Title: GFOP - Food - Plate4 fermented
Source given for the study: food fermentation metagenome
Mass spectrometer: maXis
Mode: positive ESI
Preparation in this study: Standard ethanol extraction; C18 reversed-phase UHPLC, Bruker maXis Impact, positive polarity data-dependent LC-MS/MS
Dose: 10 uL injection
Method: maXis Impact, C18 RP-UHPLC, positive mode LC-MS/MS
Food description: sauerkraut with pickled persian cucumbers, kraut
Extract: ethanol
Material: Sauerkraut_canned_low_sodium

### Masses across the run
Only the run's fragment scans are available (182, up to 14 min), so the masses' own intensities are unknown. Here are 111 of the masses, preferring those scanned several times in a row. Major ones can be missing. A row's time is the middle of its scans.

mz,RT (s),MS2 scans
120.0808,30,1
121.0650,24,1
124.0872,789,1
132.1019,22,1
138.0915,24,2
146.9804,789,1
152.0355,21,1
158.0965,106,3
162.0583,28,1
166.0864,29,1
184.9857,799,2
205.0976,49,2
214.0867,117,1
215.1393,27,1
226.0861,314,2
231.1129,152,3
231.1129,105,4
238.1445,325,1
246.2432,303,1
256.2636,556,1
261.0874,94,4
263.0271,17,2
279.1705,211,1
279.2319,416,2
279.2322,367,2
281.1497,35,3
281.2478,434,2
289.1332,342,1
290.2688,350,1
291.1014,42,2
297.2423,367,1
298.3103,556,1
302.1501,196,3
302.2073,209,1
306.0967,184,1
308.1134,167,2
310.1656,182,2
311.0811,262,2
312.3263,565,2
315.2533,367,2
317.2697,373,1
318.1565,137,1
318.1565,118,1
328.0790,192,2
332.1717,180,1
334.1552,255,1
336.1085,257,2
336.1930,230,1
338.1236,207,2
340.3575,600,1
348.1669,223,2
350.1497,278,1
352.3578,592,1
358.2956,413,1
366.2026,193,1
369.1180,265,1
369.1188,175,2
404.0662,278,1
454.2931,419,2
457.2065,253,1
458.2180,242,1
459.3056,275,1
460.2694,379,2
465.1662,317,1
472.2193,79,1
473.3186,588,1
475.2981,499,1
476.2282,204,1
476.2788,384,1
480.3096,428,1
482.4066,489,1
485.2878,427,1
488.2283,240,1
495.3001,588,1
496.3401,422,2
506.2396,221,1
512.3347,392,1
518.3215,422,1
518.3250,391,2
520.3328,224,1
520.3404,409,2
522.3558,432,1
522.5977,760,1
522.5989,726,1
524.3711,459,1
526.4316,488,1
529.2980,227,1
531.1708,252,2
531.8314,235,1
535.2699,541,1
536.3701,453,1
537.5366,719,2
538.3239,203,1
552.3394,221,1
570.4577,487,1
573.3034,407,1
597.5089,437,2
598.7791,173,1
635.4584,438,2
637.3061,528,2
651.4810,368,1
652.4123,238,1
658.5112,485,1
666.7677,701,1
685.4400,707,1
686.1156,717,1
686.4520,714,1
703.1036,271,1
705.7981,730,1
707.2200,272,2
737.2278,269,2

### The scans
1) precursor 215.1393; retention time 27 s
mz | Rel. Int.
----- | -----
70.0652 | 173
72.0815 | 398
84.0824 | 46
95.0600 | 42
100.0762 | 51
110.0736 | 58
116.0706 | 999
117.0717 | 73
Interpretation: Putatively Valylproline (C10H18N2O3, [M+H]+): CC(C)C(N)C(=O)N1CCCC1C(=O)O. (Organic acids and derivatives > Carboxylic acids and derivatives).
Annotated peaks: 116.0706 = C5H10NO2+ from *N1CCCC1C(=O)O; 72.0815 = C4H10N+ valine immonium; 70.0652 = C4H8N+ pyrrolinium (proline/pyrrolidine immonium)

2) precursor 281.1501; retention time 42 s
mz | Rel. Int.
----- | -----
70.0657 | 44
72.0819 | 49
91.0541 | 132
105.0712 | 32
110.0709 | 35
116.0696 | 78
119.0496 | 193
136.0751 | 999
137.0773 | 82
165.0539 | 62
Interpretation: [M+H]+ of Tyrosyl-Valine (C14H20N2O4); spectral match. CC(C)C(NC(=O)C(N)Cc1ccc(O)cc1)C(=O)O. Compound class: Organic acids and derivatives > Carboxylic acids and derivatives.
Annotated peaks: 165.0539 = C9H9O3+; 136.0751 = C8H10NO+ tyrosine immonium; 119.0496 = C8H7O+; 91.0541 = C7H7+ benzyl/tropylium; 70.0657 = C4H8N+

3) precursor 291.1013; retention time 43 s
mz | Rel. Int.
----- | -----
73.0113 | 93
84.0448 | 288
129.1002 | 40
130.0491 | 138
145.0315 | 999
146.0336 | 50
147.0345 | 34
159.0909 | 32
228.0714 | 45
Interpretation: [M+H]+ of C11H18N2O5S; best candidate, uncertain: CC=CSCC(NC(=O)CCC(N)C(=O)O)C(=O)O. Confidence 0.59. Likely class: Carboxylic acids and derivatives. This scan alone may not settle the call.
Annotated peaks: 145.0315 = C6H9O2S+; 130.0491 = C5H8NO3+; 84.0448 = C4H6NO+; 73.0113 = C3H5S+
Structure candidates for C11H18N2O5S [M+H]+, most likely first: 0.59 CC=CSCC(NC(=O)CCC(N)C(=O)O)C(=O)O; 0.41 none of these

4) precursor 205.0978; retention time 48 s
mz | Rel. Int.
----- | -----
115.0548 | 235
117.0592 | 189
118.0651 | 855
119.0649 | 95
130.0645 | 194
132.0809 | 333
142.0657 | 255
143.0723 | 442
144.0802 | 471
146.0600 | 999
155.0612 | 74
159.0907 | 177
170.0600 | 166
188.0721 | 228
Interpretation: C11H12N2O2, seen as [M+H]+. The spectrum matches Tryptophan, NC(Cc1c[nH]c2ccccc12)C(=O)O (MSI level 2). (Organoheterocyclic compounds / Indoles and derivatives).
Annotated peaks: 170.0600 = C11H8NO+ (loss of H2O + NH3); 146.0600 = C9H8NO+ (loss of C2H5NO); 144.0802 = C10H10N+ (loss of CH3NO2); 143.0723 = C10H9N+•; 142.0657 = C10H8N+ (loss of CH5NO2); 132.0809 = C9H10N+ from *Cc1c[nH]c2ccccc12; 130.0645 = C9H8N+ indolylmethyl (quinolinium); 118.0651 = C8H8N+ from *c1c[nH]c2ccccc12; 115.0548 = C9H7+ (loss of C2H6N2O2)

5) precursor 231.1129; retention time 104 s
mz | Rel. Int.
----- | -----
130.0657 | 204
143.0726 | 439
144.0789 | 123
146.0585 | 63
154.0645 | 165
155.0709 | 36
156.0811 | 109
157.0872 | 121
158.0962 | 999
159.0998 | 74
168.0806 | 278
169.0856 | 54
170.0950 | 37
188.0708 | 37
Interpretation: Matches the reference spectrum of Tetrahydroharman-3-carboxylic acid. Formula C13H14N2O2, ion [M+H]+, structure c1ccc2[nH]c3c(c2c1)CC(C(=O)O)NC3C. Belongs to Alkaloids and derivatives / Harmala alkaloids.
Annotated peaks: 188.0708 = C11H10NO2+ (loss of C2H5N); 168.0806 = C12H10N+ (loss of CH5NO2); 158.0962 = C11H12N+ (loss of C2H3NO2); 156.0811 = C11H10N+ (loss of C2H5NO2); 154.0645 = C11H8N+ (loss of C2H7NO2); 143.0726 = C10H9N+•; 130.0657 = C9H8N+ indolylmethyl (quinolinium)

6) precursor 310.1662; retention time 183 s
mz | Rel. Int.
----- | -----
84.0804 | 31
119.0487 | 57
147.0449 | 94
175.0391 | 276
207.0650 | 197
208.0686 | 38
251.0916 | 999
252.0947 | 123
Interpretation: Putatively Sinapine (C16H24NO5, [M]+): C(COC(=O)C=Cc1cc(OC)c(O)c(OC)c1)[N+](C)(C)C. (Phenylpropanoids and polyketides / Cinnamic acids and derivatives).
Annotated peaks: 251.0916 = C13H15O5+ from *CCOC(=O)C=Cc1cc(OC)c(O)c(OC)c1; 207.0650 = C11H11O4+ from *C(=O)C=Cc1cc(OC)c(O)c(OC)c1; 147.0449 = C9H7O2+ coumaroyl acylium; 119.0487 = C8H7O+

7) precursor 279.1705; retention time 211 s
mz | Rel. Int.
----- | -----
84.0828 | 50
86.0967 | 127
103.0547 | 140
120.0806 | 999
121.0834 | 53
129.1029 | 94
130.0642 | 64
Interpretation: [M+H]+ of C15H22N2O3; a weak lead is 2-[[(2S)-2-amino-3-phenylpropanoyl]amino]hexanoic acid, CCCCC(NC(=O)C(N)Cc1ccccc1)C(=O)O or something close to it. Confidence 0.52. Likely class: Carboxylic acids and derivatives.
Annotated peaks: 129.1029 = C6H13N2O+; 120.0806 = C8H10N+; 103.0547 = C8H7+; 86.0967 = C5H12N+

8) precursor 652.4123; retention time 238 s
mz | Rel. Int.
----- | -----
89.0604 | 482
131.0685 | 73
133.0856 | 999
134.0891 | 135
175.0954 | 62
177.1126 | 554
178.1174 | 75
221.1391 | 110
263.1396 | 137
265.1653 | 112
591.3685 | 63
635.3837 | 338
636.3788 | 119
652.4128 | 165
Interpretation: Likely HO-PEG14-OH, OCCOCCOCCOCCOCCOCCOCCOCCOCCOCCOCCOCCOCCOCCO (C28H58O15, [M+NH4]+). Confidence 0.86. Likely class: Organooxygen compounds.
Annotated peaks: 652.4128 = C28H62NO15+ (precursor); 636.3788 = C27H58NO15+ (loss of CH4); 635.3837 = C28H59O15+ (loss of NH3); 265.1653 = C12H25O6+ from *CCOCCOCCOCCOCCOCCO; 221.1391 = C10H21O5+ from *CCOCCOCCOCCOCCO; 177.1126 = C8H17O4+ from *CCOCCOCCOCCO; 133.0856 = C6H13O3+ from *CCOCCOCCO; 89.0604 = C4H9O2+ from *CCOCCO
Structure candidates for C28H58O15 [M+NH4]+, most likely first: 0.86 HO-PEG14-OH, OCCOCCOCCOCCOCCOCCOCCOCCOCCOCCOCCOCCOCCOCCO; 0.14 none of these

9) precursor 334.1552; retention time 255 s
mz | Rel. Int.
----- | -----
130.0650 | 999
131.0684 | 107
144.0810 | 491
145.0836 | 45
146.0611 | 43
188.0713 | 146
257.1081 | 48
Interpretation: Level 3: C20H19N3O2 | [M+H]+ | N(Cc1c[nH]c2ccccc12)C(Cc1c[nH]c2ccccc12)C(=O)O or isomer.
Annotated peaks: 188.0713 = C11H10NO2+; 146.0611 = C9H8NO+; 144.0810 = C10H10N+; 130.0650 = C9H8N+

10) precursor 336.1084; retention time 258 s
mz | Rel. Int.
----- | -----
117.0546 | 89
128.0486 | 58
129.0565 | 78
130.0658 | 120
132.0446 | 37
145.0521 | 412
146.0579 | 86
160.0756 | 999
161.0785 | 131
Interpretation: [M+H]+ of C16H17NO7; a weak lead is COn1cc(CC2(O)C(=O)OC3C(O)COC32O)c2ccccc21 or something close to it. Confidence 0.53.
Annotated peaks: 160.0756 = C10H10NO+; 145.0521 = C9H7NO+•; 130.0658 = C9H8N+; 117.0546 = C5H9O3+

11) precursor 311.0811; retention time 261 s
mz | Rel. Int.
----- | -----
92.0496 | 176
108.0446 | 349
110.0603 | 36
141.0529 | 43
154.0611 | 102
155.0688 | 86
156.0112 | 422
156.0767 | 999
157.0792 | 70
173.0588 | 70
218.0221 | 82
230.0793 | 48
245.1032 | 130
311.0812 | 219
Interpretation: Likely Sulfadimethoxine, COc1cc(NS(=O)(=O)c2ccc(N)cc2)nc(OC)n1 (C12H14N4O4S, [M+H]+). Confidence 0.79. Likely class: Benzene and substituted derivatives.
Annotated peaks: 311.0812 = C12H15N4O4S+ (precursor); 245.1032 = C12H13N4O2+ (loss of H2O2S); 156.0767 = C6H10N3O2+ from *Nc1cc(OC)nc(OC)n1; 156.0112 = C6H6NO2S+ from *S(=O)(=O)c1ccc(N)cc1; 154.0611 = C6H8N3O2+ from *Nc1cc(OC)nc(OC)n1; 108.0446 = C6H6NO+; 92.0496 = C6H6N+ from *c1ccc(N)cc1
Structure candidates for C12H14N4O4S [M+H]+, most likely first: 0.79 Sulfadimethoxine, COc1cc(NS(=O)(=O)c2ccc(N)cc2)nc(OC)n1; 0.09 sulphamoprine, COc1cc(OC)nc(NS(=O)(=O)c2ccc(N)cc2)n1; 0.05 Sulfadoxine, COc1ncnc(NS(=O)(=O)c2ccc(N)cc2)c1OC; 0.07 none of these

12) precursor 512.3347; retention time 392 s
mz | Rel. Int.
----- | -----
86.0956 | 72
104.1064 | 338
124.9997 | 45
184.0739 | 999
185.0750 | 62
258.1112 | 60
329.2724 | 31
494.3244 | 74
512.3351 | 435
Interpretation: A weak lead: LPC 16:0;O, C24H50NO8P, [M+H]+. Confidence 0.98.
Annotated peaks: 512.3351 = C24H51NO8P+ (precursor); 494.3244 = C24H49NO7P+ (loss of H2O); 258.1112 = C8H21NO6P+; 184.0739 = C5H15NO4P+; 124.9997 = C2H6O4P+; 104.1064 = C5H14NO+; 86.0956 = C5H12N+

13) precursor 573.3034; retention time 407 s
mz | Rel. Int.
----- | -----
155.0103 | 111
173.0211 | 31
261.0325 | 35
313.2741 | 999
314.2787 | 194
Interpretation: Probably LPI 16:0, C25H49O12P, as [M+H]+. Confidence 0.90.
Annotated peaks: 313.2741 = C19H37O3+; 155.0103 = C3H8O5P+

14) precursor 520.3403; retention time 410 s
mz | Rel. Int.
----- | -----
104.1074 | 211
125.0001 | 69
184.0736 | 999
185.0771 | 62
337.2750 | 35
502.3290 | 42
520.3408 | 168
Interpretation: Fragments are those of a lysophosphatidylcholine. Mass fits LPC 18:2, C26H50NO7P, as [M+H]+. Double-bond position and branching are not determined.
Annotated peaks: 520.3408 = C26H51NO7P+ (precursor); 502.3290 = C26H49NO6P+ (loss of H2O); 184.0736 = C5H15NO4P+; 125.0001 = C2H6O4P+; 104.1074 = C5H14NO+

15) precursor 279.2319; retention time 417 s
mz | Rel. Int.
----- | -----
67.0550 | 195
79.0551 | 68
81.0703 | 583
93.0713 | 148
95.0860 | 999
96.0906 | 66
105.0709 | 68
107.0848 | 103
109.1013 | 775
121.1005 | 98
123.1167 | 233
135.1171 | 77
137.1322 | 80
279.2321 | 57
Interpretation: Probably FA 18:3, C18H30O2, as [M+H]+. Confidence 0.82.
Annotated peaks: 279.2321 = C18H31O2+ (precursor); 137.1322 = C10H17+; 135.1171 = C10H15+; 123.1167 = C9H15+; 121.1005 = C9H13+; 109.1013 = C8H13+; 107.0848 = C8H11+; 105.0709 = C8H9+; 95.0860 = C7H11+; 81.0703 = C6H9+; 79.0551 = C6H7+; 67.0550 = C5H7+

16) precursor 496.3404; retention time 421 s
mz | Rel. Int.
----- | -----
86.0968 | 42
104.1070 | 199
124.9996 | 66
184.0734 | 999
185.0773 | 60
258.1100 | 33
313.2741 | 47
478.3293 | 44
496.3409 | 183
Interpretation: [M+H]+ of LPC 16:0, C24H50NO7P (rule-based lipid annotation).
Annotated peaks: 496.3409 = C24H51NO7P+ (precursor); 478.3293 = C24H49NO6P+ (loss of H2O); 313.2741 = C19H37O3+; 184.0734 = C5H15NO4P+; 124.9996 = C2H6O4P+; 104.1070 = C5H14NO+; 86.0968 = C5H12N+

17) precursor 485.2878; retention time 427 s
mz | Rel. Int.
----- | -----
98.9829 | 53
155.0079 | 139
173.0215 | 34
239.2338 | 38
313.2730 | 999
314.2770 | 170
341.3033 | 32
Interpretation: C22H45O9P, seen as [M+H]+: LPG 16:0. Belongs to lysophosphatidylglycerol.
Annotated peaks: 313.2730 = C19H37O3+; 173.0215 = C3H10O6P+

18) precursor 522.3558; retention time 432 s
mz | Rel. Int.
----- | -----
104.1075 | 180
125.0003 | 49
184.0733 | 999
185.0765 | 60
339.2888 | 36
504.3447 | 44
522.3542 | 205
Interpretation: Level 3: LPC 18:1 | C26H52NO7P | [M+H]+.
Annotated peaks: 522.3542 = C26H53NO7P+ (precursor); 504.3447 = C26H51NO6P+ (loss of H2O); 184.0733 = C5H15NO4P+; 125.0003 = C2H6O4P+; 104.1075 = C5H14NO+

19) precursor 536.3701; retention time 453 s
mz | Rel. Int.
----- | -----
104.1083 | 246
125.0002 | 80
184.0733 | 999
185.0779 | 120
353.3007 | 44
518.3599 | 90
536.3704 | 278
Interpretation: lysophosphatidylcholine; LPC 19:1; C27H54NO7P; [M+H]+.
Annotated peaks: 536.3704 = C27H55NO7P+ (precursor); 518.3599 = C27H53NO6P+ (loss of H2O); 184.0733 = C5H15NO4P+; 125.0002 = C2H6O4P+

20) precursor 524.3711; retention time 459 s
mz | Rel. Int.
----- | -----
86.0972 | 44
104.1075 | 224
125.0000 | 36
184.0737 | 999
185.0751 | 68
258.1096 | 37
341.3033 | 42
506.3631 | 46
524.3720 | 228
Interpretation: LPC 18:0, C26H54NO7P, [M+H]+; lysophosphatidylcholine by its class-specific fragments.
Annotated peaks: 524.3720 = C26H55NO7P+ (precursor); 184.0737 = C5H15NO4P+; 104.1075 = C5H14NO+; 86.0972 = C5H12N+

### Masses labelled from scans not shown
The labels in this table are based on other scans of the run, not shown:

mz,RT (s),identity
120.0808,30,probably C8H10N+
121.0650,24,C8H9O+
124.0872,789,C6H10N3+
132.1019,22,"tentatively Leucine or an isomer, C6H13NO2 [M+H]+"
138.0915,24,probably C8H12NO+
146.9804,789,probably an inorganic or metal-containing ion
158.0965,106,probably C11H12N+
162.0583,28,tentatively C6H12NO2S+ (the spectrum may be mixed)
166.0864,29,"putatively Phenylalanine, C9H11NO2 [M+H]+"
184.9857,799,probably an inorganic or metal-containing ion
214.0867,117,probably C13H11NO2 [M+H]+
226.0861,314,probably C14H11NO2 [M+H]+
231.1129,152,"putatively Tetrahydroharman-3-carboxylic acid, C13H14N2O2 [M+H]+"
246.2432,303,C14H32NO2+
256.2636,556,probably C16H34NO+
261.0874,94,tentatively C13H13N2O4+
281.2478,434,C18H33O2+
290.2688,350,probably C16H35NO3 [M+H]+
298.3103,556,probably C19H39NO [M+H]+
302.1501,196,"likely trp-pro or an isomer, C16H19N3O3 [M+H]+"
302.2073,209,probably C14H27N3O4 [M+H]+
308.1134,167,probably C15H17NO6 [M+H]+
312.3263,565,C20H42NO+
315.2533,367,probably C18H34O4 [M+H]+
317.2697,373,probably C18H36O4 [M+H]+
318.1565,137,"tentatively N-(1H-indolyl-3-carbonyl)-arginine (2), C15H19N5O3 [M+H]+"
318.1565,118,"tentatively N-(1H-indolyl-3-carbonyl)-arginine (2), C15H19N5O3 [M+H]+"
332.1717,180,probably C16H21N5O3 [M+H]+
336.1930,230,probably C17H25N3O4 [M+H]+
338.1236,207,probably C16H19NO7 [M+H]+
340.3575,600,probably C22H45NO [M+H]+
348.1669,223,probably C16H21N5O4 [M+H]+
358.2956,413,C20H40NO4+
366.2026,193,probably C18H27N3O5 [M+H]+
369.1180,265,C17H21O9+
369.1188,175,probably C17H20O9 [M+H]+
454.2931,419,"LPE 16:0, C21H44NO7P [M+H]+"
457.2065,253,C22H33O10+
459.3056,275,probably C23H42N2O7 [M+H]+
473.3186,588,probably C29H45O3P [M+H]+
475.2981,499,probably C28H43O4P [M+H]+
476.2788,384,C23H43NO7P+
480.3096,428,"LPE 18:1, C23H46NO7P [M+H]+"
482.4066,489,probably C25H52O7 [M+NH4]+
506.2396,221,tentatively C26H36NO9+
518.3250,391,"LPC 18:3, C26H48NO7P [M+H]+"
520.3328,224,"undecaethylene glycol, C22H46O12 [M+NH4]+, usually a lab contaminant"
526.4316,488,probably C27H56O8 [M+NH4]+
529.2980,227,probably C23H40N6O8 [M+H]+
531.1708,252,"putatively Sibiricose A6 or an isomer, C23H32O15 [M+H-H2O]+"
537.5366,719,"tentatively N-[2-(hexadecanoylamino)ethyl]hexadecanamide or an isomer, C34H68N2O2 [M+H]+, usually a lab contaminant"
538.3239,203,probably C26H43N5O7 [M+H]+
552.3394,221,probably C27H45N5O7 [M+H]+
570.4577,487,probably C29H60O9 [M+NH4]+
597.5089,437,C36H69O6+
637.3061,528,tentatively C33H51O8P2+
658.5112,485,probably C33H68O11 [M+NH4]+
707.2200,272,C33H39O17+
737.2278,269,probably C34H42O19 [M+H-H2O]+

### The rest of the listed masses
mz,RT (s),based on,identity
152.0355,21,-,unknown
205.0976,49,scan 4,"putatively Tryptophan, C11H12N2O2 [M+H]+"
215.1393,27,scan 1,"putatively Valylproline, C10H18N2O3 [M+H]+"
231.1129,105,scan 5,"putatively Tetrahydroharman-3-carboxylic acid, C13H14N2O2 [M+H]+"
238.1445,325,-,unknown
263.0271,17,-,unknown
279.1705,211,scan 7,"tentatively 2-[[(2S)-2-amino-3-phenylpropanoyl]amino]hexanoic acid or an isomer, C15H22N2O3 [M+H]+"
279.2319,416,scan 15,"likely FA 18:3, C18H30O2 [M+H]+"
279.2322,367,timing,probably [M+H-2H2O]+ of the molecule that gives 315.2533 (C18H34O4)
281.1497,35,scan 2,"putatively Tyrosyl-Valine, C14H20N2O4 [M+H]+"
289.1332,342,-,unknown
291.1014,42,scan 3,"tentatively CC=CSCC(NC(=O)CCC(N)C(=O)O)C(=O)O, C11H18N2O5S [M+H]+"
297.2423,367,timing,probably [M+H-H2O]+ of the molecule that gives 315.2533 (C18H34O4)
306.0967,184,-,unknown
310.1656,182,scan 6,"putatively Sinapine, C16H24NO5 [M]+"
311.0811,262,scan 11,"likely Sulfadimethoxine, C12H14N4O4S [M+H]+, often an added standard"
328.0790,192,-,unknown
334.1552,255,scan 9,"tentatively O=C(O)C(Cc1c[nH]c2ccccc12)NCc1c[nH]c2ccccc12 or an isomer, C20H19N3O2 [M+H]+"
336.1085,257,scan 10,"tentatively COn1cc(CC2(O)C(=O)OC3C(O)COC32O)c2ccccc21 or an isomer, C16H17NO7 [M+H]+"
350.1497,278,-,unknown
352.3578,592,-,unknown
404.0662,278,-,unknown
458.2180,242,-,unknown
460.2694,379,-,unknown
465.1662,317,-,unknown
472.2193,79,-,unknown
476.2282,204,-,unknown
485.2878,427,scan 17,"putatively LPG 16:0, C22H45O9P [M+H]+"
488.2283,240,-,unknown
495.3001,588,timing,probably [M+Na]+ of the molecule that gives 473.3186 (C29H45O3P)
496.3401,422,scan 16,"LPC 16:0, C24H50NO7P [M+H]+"
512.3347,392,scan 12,"tentatively LPC 16:0;O, C24H50NO8P [M+H]+"
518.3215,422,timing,probably [M+Na]+ of the molecule that gives 496.3401 (LPC 16:0)
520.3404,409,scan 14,"LPC 18:2, C26H50NO7P [M+H]+"
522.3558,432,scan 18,"LPC 18:1, C26H52NO7P [M+H]+"
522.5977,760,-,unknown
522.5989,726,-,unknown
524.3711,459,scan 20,"LPC 18:0, C26H54NO7P [M+H]+"
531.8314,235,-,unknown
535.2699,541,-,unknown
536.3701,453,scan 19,"LPC 19:1, C27H54NO7P [M+H]+"
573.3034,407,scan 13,"likely LPI 16:0, C25H49O12P [M+H]+"
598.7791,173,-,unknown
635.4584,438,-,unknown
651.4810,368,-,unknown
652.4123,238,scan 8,"likely HO-PEG14-OH, C28H58O15 [M+NH4]+, usually a lab contaminant"
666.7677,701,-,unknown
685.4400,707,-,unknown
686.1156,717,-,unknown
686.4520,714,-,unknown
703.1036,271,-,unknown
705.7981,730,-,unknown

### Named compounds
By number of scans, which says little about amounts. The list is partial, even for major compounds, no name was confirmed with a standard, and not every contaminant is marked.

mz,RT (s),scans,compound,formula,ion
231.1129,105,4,putatively Tetrahydroharman-3-carboxylic acid,C13H14N2O2,[M+H]+
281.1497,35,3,putatively Tyrosyl-Valine,C14H20N2O4,[M+H]+
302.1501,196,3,likely trp-pro or an isomer,C16H19N3O3,[M+H]+
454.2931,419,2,LPE 16:0,C21H44NO7P,[M+H]+
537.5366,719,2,"tentatively N-[2-(hexadecanoylamino)ethyl]hexadecanamide or an isomer, usually a lab contaminant",C34H68N2O2,[M+H]+
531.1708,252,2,putatively Sibiricose A6 or an isomer,C23H32O15,[M+H-H2O]+
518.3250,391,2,LPC 18:3,C26H48NO7P,[M+H]+
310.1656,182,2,putatively Sinapine,C16H24NO5,[M]+
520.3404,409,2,LPC 18:2,C26H50NO7P,[M+H]+
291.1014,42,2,tentatively CC=CSCC(NC(=O)CCC(N)C(=O)O)C(=O)O,C11H18N2O5S,[M+H]+
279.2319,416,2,likely FA 18:3,C18H30O2,[M+H]+
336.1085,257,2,tentatively COn1cc(CC2(O)C(=O)OC3C(O)COC32O)c2ccccc21 or an isomer,C16H17NO7,[M+H]+
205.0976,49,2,putatively Tryptophan,C11H12N2O2,[M+H]+
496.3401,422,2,LPC 16:0,C24H50NO7P,[M+H]+
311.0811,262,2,"likely Sulfadimethoxine, often an added standard",C12H14N4O4S,[M+H]+
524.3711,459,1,LPC 18:0,C26H54NO7P,[M+H]+
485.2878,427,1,putatively LPG 16:0,C22H45O9P,[M+H]+
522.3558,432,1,LPC 18:1,C26H52NO7P,[M+H]+
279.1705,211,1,tentatively 2-[[(2S)-2-amino-3-phenylpropanoyl]amino]hexanoic acid or an isomer,C15H22N2O3,[M+H]+
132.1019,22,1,tentatively Leucine or an isomer,C6H13NO2,[M+H]+
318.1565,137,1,tentatively N-(1H-indolyl-3-carbonyl)-arginine (2),C15H19N5O3,[M+H]+
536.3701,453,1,LPC 19:1,C27H54NO7P,[M+H]+
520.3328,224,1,"undecaethylene glycol, usually a lab contaminant",C22H46O12,[M+NH4]+
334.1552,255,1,tentatively O=C(O)C(Cc1c[nH]c2ccccc12)NCc1c[nH]c2ccccc12 or an isomer,C20H19N3O2,[M+H]+
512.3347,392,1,tentatively LPC 16:0;O,C24H50NO8P,[M+H]+
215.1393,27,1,putatively Valylproline,C10H18N2O3,[M+H]+
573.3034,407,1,likely LPI 16:0,C25H49O12P,[M+H]+
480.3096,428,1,LPE 18:1,C23H46NO7P,[M+H]+
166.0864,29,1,putatively Phenylalanine,C9H11NO2,[M+H]+
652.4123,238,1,"likely HO-PEG14-OH, usually a lab contaminant",C28H58O15,[M+NH4]+